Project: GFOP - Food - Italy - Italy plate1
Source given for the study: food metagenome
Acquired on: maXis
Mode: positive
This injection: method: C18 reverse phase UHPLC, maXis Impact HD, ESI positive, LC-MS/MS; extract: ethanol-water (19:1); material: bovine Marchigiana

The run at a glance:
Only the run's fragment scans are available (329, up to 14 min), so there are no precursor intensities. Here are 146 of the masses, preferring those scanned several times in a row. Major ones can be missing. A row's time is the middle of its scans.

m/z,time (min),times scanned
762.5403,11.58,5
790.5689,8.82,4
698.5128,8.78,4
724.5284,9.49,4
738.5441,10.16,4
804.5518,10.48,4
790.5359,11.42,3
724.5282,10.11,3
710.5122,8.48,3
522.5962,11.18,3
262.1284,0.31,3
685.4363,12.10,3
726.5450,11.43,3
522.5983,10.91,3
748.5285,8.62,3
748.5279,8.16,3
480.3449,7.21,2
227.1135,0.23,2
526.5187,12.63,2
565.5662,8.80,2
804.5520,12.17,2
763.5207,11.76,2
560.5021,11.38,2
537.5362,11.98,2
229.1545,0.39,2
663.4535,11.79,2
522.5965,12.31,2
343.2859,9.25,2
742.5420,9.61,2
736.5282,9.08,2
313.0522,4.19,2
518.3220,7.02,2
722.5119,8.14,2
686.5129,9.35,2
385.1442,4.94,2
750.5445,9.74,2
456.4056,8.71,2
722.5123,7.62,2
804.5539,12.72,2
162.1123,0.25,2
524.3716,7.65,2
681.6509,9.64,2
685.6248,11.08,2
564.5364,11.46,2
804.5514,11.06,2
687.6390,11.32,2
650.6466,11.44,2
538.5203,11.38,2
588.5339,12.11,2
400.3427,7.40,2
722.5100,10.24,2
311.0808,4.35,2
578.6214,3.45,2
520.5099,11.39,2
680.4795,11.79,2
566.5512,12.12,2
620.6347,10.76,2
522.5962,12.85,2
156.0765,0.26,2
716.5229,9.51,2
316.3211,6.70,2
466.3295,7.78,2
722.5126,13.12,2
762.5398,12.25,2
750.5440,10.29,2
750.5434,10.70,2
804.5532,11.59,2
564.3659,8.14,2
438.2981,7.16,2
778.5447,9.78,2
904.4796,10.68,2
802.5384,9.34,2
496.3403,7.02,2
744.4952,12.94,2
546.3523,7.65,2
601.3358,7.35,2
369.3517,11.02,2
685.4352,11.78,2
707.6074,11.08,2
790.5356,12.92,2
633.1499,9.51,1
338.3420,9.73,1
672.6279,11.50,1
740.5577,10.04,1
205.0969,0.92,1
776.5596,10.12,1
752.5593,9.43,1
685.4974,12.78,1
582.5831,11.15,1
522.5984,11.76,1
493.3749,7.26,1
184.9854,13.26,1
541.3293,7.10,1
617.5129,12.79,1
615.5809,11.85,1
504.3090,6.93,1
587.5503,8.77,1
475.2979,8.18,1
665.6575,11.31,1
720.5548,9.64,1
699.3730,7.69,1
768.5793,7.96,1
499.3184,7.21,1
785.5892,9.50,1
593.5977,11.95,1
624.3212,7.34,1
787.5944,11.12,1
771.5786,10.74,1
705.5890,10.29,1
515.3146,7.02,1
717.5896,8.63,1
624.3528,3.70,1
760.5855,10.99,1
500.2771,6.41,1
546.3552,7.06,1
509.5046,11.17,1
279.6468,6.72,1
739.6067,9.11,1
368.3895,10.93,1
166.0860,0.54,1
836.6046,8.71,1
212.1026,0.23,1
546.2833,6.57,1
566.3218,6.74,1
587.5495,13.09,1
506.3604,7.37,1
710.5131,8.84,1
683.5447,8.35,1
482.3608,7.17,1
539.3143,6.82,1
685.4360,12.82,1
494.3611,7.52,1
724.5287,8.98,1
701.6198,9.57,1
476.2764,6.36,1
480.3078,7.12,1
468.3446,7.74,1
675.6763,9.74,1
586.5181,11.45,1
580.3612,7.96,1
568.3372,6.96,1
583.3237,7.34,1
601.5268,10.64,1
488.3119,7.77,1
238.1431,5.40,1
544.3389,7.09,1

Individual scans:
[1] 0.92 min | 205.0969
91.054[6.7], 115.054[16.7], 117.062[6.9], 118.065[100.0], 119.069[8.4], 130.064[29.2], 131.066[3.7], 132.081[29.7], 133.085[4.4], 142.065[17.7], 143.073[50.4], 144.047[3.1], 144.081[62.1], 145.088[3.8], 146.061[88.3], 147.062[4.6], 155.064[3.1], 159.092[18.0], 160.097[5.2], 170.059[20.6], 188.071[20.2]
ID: Neutral formula C11H12N2O2 ([M+H]+); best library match Tryptophan, SMILES c1(CC(N)C(=O)O)c[nH]c2ccccc12. Compound class: Organoheterocyclic compounds / Indoles and derivatives.
Peak assignments: 188.071 = C11H10NO2+ loss of NH3; 170.059 = C11H8NO+ loss of H2O + NH3; 159.092 = C10H11N2+ tryptophan immonium; 146.061 = C9H8NO+ loss of C2H5NO; 144.081 = C10H10N+ loss of CH3NO2; 143.073 = C10H9N+•; 142.065 = C10H8N+ loss of CH5NO2; 132.081 = C9H10N+ (*Cc1c[nH]c2ccccc12); 130.064 = C9H8N+ indolylmethyl (quinolinium); 118.065 = C8H8N+ (*c1c[nH]c2ccccc12); 115.054 = C9H7+ loss of C2H6N2O2; 91.054 = C7H7+

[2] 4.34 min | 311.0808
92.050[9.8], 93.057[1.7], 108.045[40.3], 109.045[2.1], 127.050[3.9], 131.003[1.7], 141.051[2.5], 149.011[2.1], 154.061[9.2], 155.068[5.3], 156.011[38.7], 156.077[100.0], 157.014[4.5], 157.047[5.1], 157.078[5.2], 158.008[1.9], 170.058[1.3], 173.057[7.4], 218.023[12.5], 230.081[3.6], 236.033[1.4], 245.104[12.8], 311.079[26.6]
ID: Likely Sulfadimethoxine, COc1cc(NS(=O)(=O)c2ccc(N)cc2)nc(OC)n1 (C12H14N4O4S, [M+H]+). (p = 0.79). Class: Benzene and substituted derivatives.
Ranked candidates for C12H14N4O4S [M+H]+: Sulfadimethoxine, COc1cc(NS(=O)(=O)c2ccc(N)cc2)nc(OC)n1 79%; sulphamoprine, COc1cc(OC)nc(NS(=O)(=O)c2ccc(N)cc2)n1 9%; Sulfadoxine, COc1ncnc(NS(=O)(=O)c2ccc(N)cc2)c1OC 5%; other 7%
Peak assignments: 311.079 = C12H15N4O4S+ (precursor); 245.104 = C12H13N4O2+ loss of H2O2S; 218.023 = C6H8N3O4S+ (*S(=O)(=O)Nc1cc(OC)nc(OC)n1); 156.077 = C6H10N3O2+ (*Nc1cc(OC)nc(OC)n1); 156.011 = C6H6NO2S+ (*S(=O)(=O)c1ccc(N)cc1); 154.061 = C6H8N3O2+ (*Nc1cc(OC)nc(OC)n1); 108.045 = C6H6NO+; 92.050 = C6H6N+ (*c1ccc(N)cc1)

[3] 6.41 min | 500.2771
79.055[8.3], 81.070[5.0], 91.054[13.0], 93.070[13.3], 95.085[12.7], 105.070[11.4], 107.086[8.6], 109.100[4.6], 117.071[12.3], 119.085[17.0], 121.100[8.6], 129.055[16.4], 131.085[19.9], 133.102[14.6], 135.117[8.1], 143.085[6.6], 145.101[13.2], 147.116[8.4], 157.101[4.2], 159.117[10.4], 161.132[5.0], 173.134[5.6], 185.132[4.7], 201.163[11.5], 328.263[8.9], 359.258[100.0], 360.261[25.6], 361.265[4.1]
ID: lysophosphatidylethanolamine; LPE 20:5; C25H42NO7P; [M+H]+.
Peak assignments: 359.258 = C23H35O3+; 328.263 = C22H34NO+; 201.163 = C15H21+; 185.132 = C14H17+; 161.132 = C12H17+; 159.117 = C12H15+; 157.101 = C12H13+; 147.116 = C11H15+; 145.101 = C11H13+; 143.085 = C11H11+; 135.117 = C10H15+; 133.102 = C10H13+; 131.085 = C10H11+; 129.055 = C6H9O3+; 121.100 = C9H13+; 119.085 = C9H11+; 117.071 = C9H9+; 109.100 = C8H13+; 107.086 = C8H11+; 105.070 = C8H9+; 95.085 = C7H11+; 93.070 = C7H9+; 91.054 = C7H7+; 81.070 = C6H9+; 79.055 = C6H7+

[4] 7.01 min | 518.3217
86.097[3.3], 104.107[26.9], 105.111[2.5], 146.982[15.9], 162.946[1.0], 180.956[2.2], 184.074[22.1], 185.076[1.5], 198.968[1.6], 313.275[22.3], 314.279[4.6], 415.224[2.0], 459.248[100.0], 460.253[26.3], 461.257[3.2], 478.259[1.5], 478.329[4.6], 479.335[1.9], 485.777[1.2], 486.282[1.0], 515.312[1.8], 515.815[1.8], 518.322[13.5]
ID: [M+Na]+ of C24H50NO7P. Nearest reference: LPC 16:0; the fit is partial. Branching and the place of the chain on the backbone are not determined. (lysophosphatidylcholine).
Peak assignments: 459.248 = C21H41NaO7P+ loss of C3H9N; 313.275 = C19H37O3+; 146.982 = C2H5NaO4P+; 104.107 = C5H14NO+; 86.097 = C5H12N+

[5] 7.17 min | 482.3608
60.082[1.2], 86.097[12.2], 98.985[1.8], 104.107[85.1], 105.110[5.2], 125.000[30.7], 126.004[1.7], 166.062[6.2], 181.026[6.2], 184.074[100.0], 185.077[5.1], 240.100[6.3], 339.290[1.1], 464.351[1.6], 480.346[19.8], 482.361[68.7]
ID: C24H52NO6P, seen as [M+H]+: LPC O-16:0. Compound class: ether lysophosphatidylcholine.
Peak assignments: 482.361 = C24H53NO6P+ (precursor); 166.062 = C5H13NO3P+; 125.000 = C2H6O4P+; 104.107 = C5H14NO+; 98.985 = H4O4P+; 86.097 = C5H12N+

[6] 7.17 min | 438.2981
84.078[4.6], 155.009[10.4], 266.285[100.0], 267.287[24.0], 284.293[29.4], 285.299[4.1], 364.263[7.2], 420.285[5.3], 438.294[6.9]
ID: C21H44NO6P, seen as [M+H]+: LPE O-16:1. Belongs to ether lysophosphatidylethanolamine.
Peak assignments: 438.294 = C21H45NO6P+ (precursor); 284.293 = C18H38NO+; 266.285 = C18H36N+

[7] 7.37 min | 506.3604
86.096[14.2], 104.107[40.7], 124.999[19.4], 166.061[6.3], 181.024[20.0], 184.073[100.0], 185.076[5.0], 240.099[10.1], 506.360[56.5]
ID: Tentatively the lipid LPC O-18:2 (C26H52NO6P, [M+H]+). (p = 0.51).
Peak assignments: 506.360 = C26H53NO6P+ (precursor); 240.099 = C8H19NO5P+; 124.999 = C2H6O4P+; 104.107 = C5H14NO+; 86.096 = C5H12N+

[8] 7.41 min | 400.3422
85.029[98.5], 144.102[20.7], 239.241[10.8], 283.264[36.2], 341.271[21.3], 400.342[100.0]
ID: Fragments are those of a acylcarnitine. Mass fits CAR 16:0, C23H45NO4, as [M+H]+.
Peak assignments: 400.342 = C23H46NO4+ (precursor); 144.102 = C7H14NO2+; 85.029 = C4H5O2+

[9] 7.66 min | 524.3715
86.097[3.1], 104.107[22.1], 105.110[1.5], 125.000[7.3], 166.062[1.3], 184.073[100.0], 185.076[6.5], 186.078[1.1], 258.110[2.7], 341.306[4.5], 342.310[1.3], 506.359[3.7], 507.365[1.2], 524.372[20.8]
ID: LPC 18:0, C26H54NO7P, [M+H]+; lysophosphatidylcholine by its class-specific fragments.
Peak assignments: 524.372 = C26H55NO7P+ (precursor); 341.306 = C21H41O3+; 125.000 = C2H6O4P+; 104.107 = C5H14NO+

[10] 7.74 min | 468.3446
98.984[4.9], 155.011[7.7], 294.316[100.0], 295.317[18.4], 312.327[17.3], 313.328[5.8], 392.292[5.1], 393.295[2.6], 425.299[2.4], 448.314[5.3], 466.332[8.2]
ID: Likely the lipid LPE O-18:0 (C23H50NO6P, [M+H]+). (p = 0.89).
Peak assignments: 392.292 = C20H43NO4P+ loss of C3H8O2; 312.327 = C20H42NO+; 294.316 = C20H40N+; 155.011 = C3H8O5P+; 98.984 = H4O4P+

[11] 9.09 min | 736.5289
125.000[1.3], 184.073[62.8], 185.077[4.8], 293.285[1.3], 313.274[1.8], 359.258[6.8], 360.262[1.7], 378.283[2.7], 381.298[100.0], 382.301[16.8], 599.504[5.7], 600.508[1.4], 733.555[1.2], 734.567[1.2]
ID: ether phosphatidylcholine; PC O-34:6; C42H74NO7P; [M+H]+.
Peak assignments: 599.504 = C39H67O4+; 359.258 = C23H35O3+

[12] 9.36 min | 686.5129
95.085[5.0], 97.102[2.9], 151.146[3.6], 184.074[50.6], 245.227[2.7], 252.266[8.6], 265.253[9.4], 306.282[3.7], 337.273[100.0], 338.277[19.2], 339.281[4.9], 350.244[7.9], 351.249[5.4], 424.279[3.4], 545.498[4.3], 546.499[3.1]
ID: [M+H]+ of PC O-30:3, C38H72NO7P (rule-based lipid annotation).
Peak assignments: 350.244 = C17H37NO4P+; 337.273 = C21H37O3+; 265.253 = C18H33O+; 95.085 = C7H11+

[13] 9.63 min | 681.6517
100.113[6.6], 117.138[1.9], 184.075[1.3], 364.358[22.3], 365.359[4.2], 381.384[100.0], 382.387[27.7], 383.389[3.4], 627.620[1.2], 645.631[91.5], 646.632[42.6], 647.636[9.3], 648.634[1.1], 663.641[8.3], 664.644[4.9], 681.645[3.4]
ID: Tentatively CCCCCCC(O)CCCCCCCCCCC(=O)NCCCCCCNC(=O)CCCCCCCCCCC(O)CCCCCC or a related isomer (C42H84N2O4, [M+H]+). (p = 0.51). Class: Fatty Acyls.
Peak assignments: 681.645 = C42H85N2O4+ (precursor); 663.641 = C42H83N2O3+ loss of H2O; 645.631 = C42H81N2O2+ loss of 2 H2O; 381.384 = C24H49N2O+; 364.358 = C24H46NO+; 100.113 = C6H14N+

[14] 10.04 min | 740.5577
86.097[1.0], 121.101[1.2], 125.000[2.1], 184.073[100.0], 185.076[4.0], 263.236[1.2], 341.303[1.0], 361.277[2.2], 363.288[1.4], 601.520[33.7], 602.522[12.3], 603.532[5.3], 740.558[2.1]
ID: ether phosphatidylcholine; PC O-34:4; C42H78NO7P; [M+H]+. Sum composition; the individual chains are not resolved.
Peak assignments: 740.558 = C42H79NO7P+ (precursor); 603.532 = C39H71O4+; 601.520 = C39H69O4+

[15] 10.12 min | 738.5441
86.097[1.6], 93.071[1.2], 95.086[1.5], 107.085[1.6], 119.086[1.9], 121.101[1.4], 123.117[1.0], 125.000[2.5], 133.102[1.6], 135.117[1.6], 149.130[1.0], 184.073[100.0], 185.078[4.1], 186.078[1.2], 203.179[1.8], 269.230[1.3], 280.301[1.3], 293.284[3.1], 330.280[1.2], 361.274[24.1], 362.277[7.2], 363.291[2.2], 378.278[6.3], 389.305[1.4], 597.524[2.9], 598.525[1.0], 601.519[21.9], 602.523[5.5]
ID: [M+H]+ of PC O-34:5, C42H76NO7P (rule-based lipid annotation).
Peak assignments: 601.519 = C39H69O4+; 361.274 = C23H37O3+

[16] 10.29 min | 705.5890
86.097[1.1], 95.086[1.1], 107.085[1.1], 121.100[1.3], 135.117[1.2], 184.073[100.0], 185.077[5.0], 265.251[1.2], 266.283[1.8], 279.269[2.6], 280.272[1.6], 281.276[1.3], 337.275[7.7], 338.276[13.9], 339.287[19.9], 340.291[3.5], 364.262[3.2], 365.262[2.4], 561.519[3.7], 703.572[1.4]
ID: [M+H]+ of SM 34:0;O2, C39H81N2O6P (rule-based lipid annotation).
Peak assignments: 337.275 = C21H37O3+

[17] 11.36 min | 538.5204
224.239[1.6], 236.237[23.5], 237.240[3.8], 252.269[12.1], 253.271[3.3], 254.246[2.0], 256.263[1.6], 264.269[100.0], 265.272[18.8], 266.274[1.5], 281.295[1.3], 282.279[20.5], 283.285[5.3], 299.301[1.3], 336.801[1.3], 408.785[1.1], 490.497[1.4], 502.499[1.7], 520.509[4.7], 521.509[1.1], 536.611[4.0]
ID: Cer 18:1;O2/16:0, C34H67NO3, [M+H]+; ceramide by its class-specific fragments.
Peak assignments: 520.509 = C34H66NO2+ loss of H2O; 282.279 = C18H36NO+; 264.269 = C18H34N+; 252.269 = C17H34N+; 236.237 = C16H30N+

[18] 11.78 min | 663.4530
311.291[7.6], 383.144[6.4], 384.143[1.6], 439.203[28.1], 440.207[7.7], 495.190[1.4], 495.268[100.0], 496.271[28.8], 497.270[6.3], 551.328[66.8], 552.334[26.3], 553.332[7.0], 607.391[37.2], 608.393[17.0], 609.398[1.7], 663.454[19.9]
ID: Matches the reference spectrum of Tris(2,4-di-tert-butylphenyl)phosphate. Formula C42H63O4P, ion [M+H]+, structure CC(C)(C)c1ccc(OP(=O)(Oc2ccc(C(C)(C)C)cc2C(C)(C)C)Oc2ccc(C(C)(C)C)cc2C(C)(C)C)c(C(C)(C)C)c1. Compound class: Organic phosphoric acids and derivatives.
Peak assignments: 663.454 = C42H64O4P+ (precursor); 607.391 = C38H56O4P+ loss of C4H8; 551.328 = C34H48O4P+; 495.268 = C30H40O4P+; 439.203 = C26H32O4P+

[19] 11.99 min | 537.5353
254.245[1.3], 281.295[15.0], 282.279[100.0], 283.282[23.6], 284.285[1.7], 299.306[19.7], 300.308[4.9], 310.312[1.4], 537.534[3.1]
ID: Tentatively N-[2-(hexadecanoylamino)ethyl]hexadecanamide, CCCCCCCCCCCCCCCC(=O)NCCNC(=O)CCCCCCCCCCCCCCC or a related isomer (C34H68N2O2, [M+H]+). (p = 0.68). Class: Fatty Acyls.
Peak assignments: 537.534 = C34H69N2O2+ (precursor); 299.306 = C18H39N2O+; 282.279 = C18H36NO+; 281.295 = C18H37N2+

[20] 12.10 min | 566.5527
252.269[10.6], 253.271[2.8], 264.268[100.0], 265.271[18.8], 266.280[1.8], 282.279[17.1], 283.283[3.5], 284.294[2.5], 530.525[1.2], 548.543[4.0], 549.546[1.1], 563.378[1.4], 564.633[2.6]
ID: Lipid: Cer 18:1;O2/18:0 (C36H71NO3, [M+H]+).
Peak assignments: 282.279 = C18H36NO+; 264.268 = C18H34N+; 252.269 = C17H34N+

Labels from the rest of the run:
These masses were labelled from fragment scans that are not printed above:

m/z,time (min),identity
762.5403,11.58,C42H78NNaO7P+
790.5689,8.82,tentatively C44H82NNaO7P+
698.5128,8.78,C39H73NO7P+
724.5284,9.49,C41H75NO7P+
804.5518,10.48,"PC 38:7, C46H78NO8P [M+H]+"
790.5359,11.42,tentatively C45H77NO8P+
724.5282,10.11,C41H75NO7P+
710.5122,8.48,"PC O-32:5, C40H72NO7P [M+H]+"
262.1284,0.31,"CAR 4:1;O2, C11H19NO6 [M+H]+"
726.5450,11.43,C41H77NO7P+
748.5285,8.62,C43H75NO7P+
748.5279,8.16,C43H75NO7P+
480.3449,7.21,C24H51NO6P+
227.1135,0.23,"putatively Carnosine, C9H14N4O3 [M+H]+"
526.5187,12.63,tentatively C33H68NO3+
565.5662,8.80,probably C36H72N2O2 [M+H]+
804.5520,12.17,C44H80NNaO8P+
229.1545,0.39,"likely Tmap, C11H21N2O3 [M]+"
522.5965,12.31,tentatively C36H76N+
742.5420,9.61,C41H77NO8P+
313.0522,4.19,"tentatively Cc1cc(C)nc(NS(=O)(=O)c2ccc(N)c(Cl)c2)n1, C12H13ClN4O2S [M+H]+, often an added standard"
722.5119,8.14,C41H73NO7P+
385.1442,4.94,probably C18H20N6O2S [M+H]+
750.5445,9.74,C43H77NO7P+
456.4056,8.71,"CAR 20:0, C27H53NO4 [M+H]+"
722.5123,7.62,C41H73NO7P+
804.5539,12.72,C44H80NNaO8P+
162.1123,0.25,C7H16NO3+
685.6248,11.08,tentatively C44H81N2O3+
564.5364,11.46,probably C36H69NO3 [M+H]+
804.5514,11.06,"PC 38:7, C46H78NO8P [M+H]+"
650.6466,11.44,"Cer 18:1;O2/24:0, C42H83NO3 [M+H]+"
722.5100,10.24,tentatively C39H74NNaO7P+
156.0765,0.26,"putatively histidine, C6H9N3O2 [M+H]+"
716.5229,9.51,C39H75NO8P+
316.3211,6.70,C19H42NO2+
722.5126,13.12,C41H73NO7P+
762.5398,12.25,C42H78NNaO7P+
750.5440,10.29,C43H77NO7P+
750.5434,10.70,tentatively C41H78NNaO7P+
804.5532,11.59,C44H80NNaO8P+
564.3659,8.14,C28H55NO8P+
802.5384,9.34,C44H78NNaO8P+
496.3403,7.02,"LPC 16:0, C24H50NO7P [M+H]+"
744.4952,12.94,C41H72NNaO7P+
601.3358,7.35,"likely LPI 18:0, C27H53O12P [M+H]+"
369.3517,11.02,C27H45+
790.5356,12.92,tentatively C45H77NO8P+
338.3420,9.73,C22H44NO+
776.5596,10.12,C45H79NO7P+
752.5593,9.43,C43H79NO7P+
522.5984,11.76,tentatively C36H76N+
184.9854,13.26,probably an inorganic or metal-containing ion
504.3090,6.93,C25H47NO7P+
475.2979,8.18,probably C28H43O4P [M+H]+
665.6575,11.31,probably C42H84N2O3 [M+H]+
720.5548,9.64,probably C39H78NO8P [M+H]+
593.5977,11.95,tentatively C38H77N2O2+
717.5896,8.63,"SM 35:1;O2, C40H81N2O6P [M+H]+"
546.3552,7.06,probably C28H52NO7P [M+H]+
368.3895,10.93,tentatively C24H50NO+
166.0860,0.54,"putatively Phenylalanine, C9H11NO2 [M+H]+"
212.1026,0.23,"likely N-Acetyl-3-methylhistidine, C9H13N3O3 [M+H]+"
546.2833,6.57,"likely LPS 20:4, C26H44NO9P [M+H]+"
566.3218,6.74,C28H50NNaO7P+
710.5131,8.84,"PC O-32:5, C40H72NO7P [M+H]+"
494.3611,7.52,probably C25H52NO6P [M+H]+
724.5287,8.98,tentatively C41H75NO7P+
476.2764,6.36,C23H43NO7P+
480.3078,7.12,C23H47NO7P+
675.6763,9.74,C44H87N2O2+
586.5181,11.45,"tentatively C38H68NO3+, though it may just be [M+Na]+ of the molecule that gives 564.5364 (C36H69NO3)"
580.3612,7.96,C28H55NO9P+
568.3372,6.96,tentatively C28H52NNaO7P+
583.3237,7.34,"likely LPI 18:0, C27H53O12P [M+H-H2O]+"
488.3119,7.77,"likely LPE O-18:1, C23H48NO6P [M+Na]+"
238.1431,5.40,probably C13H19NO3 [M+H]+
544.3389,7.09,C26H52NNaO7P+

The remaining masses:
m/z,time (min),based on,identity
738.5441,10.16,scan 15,"PC O-34:5, C42H76NO7P [M+H]+"
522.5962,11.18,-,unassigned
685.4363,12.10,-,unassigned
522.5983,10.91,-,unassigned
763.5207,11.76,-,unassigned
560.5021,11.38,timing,probably [M+Na]+ of the molecule that gives 538.5203 (Cer 18:1;O2/16:0)
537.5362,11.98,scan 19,"tentatively N-[2-(hexadecanoylamino)ethyl]hexadecanamide or an isomer, C34H68N2O2 [M+H]+, usually a lab contaminant"
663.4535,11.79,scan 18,"putatively Tris(2,4-di-tert-butylphenyl)phosphate, C42H63O4P [M+H]+, usually a lab contaminant"
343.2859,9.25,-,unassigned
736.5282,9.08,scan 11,"PC O-34:6, C42H74NO7P [M+H]+"
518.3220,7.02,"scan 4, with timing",probably [M+Na]+ of the molecule that gives 496.3403 (LPC 16:0)
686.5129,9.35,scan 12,"PC O-30:3, C38H72NO7P [M+H]+"
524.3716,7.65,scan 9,"LPC 18:0, C26H54NO7P [M+H]+"
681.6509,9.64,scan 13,"tentatively CCCCCCC(O)CCCCCCCCCCC(=O)NCCCCCCNC(=O)CCCCCCCCCCC(O)CCCCCC or an isomer, C42H84N2O4 [M+H]+, usually a lab contaminant"
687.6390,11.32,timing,probably [M+Na]+ of the molecule that gives 665.6575 (C42H84N2O3)
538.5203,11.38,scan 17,"Cer 18:1;O2/16:0, C34H67NO3 [M+H]+"
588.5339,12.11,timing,probably [M+Na]+ of the molecule that gives 566.5512 (Cer 18:1;O2/18:0)
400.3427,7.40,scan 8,"CAR 16:0, C23H45NO4 [M+H]+"
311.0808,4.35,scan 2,"likely Sulfadimethoxine, C12H14N4O4S [M+H]+, often an added standard"
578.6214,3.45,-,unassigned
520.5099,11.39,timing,probably [M+H-H2O]+ of the molecule that gives 538.5203 (Cer 18:1;O2/16:0)
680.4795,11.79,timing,"probably [M+NH4]+ of the molecule that gives 663.4535 (putatively Tris(2,4-di-tert-butylphenyl)phosphate), usually a lab contaminant"
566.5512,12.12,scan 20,"Cer 18:1;O2/18:0, C36H71NO3 [M+H]+"
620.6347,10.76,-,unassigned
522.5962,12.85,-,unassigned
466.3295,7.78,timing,probably [M+H]+ of the molecule that gives 488.3119 (likely LPE O-18:1)
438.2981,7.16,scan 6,"putatively LPE O-16:1, C21H44NO6P [M+H]+"
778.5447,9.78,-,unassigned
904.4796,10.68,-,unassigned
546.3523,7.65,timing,probably [M+Na]+ of the molecule that gives 524.3716 (LPC 18:0)
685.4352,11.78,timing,"probably [M+Na]+ of the molecule that gives 663.4535 (putatively Tris(2,4-di-tert-butylphenyl)phosphate), usually a lab contaminant"
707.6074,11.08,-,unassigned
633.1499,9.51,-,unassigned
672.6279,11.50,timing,probably [M+Na]+ of the molecule that gives 650.6466 (Cer 18:1;O2/24:0)
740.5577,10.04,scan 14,"PC O-34:4, C42H78NO7P [M+H]+"
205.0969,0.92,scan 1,"putatively Tryptophan, C11H12N2O2 [M+H]+"
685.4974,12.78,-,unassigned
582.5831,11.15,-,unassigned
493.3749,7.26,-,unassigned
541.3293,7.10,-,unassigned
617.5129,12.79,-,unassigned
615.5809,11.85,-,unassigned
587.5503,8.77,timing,probably [M+Na]+ of the molecule that gives 565.5662 (C36H72N2O2)
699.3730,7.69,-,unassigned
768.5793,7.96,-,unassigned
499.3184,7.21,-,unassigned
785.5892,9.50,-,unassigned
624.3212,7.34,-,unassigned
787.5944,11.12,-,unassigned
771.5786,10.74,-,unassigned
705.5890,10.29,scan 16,"SM 34:0;O2, C39H81N2O6P [M+H]+"
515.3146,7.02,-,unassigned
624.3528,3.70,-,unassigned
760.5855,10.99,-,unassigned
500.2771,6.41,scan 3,"LPE 20:5, C25H42NO7P [M+H]+"
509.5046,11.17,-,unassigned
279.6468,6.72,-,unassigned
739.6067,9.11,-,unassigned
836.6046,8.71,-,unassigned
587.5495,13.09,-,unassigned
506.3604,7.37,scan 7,"tentatively LPC O-18:2, C26H52NO6P [M+H]+"
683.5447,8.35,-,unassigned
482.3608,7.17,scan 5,"putatively LPC O-16:0, C24H52NO6P [M+H]+"
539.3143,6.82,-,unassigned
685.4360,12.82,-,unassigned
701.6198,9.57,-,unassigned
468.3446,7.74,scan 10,"likely LPE O-18:0, C23H50NO6P [M+H]+"
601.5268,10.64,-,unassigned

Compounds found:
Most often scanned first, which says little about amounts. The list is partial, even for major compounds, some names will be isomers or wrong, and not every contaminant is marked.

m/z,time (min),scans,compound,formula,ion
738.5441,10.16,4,PC O-34:5,C42H76NO7P,[M+H]+
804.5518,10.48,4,PC 38:7,C46H78NO8P,[M+H]+
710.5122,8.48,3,PC O-32:5,C40H72NO7P,[M+H]+
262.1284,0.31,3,CAR 4:1;O2,C11H19NO6,[M+H]+
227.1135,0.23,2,putatively Carnosine,C9H14N4O3,[M+H]+
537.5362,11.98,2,"tentatively N-[2-(hexadecanoylamino)ethyl]hexadecanamide or an isomer, usually a lab contaminant",C34H68N2O2,[M+H]+
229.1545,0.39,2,likely Tmap,C11H21N2O3,[M]+
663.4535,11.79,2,"putatively Tris(2,4-di-tert-butylphenyl)phosphate, usually a lab contaminant",C42H63O4P,[M+H]+
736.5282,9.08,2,PC O-34:6,C42H74NO7P,[M+H]+
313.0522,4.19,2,"tentatively Cc1cc(C)nc(NS(=O)(=O)c2ccc(N)c(Cl)c2)n1, often an added standard",C12H13ClN4O2S,[M+H]+
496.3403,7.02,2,LPC 16:0,C24H50NO7P,[M+H]+
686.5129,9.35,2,PC O-30:3,C38H72NO7P,[M+H]+
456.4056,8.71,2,CAR 20:0,C27H53NO4,[M+H]+
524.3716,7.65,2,LPC 18:0,C26H54NO7P,[M+H]+
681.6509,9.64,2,"tentatively CCCCCCC(O)CCCCCCCCCCC(=O)NCCCCCCNC(=O)CCCCCCCCCCC(O)CCCCCC or an isomer, usually a lab contaminant",C42H84N2O4,[M+H]+
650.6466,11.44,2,Cer 18:1;O2/24:0,C42H83NO3,[M+H]+
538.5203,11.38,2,Cer 18:1;O2/16:0,C34H67NO3,[M+H]+
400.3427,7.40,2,CAR 16:0,C23H45NO4,[M+H]+
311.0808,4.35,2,"likely Sulfadimethoxine, often an added standard",C12H14N4O4S,[M+H]+
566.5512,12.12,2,Cer 18:1;O2/18:0,C36H71NO3,[M+H]+
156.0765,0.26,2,putatively histidine,C6H9N3O2,[M+H]+
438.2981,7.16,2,putatively LPE O-16:1,C21H44NO6P,[M+H]+
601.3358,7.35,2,likely LPI 18:0,C27H53O12P,[M+H]+
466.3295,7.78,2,likely LPE O-18:1,C23H48NO6P,probably [M+H]+
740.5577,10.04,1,PC O-34:4,C42H78NO7P,[M+H]+
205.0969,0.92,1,putatively Tryptophan,C11H12N2O2,[M+H]+
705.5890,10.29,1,SM 34:0;O2,C39H81N2O6P,[M+H]+
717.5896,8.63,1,SM 35:1;O2,C40H81N2O6P,[M+H]+
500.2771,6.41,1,LPE 20:5,C25H42NO7P,[M+H]+
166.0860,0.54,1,putatively Phenylalanine,C9H11NO2,[M+H]+
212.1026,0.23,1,likely N-Acetyl-3-methylhistidine,C9H13N3O3,[M+H]+
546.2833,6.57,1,likely LPS 20:4,C26H44NO9P,[M+H]+
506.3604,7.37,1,tentatively LPC O-18:2,C26H52NO6P,[M+H]+
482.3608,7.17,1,putatively LPC O-16:0,C24H52NO6P,[M+H]+
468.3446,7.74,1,likely LPE O-18:0,C23H50NO6P,[M+H]+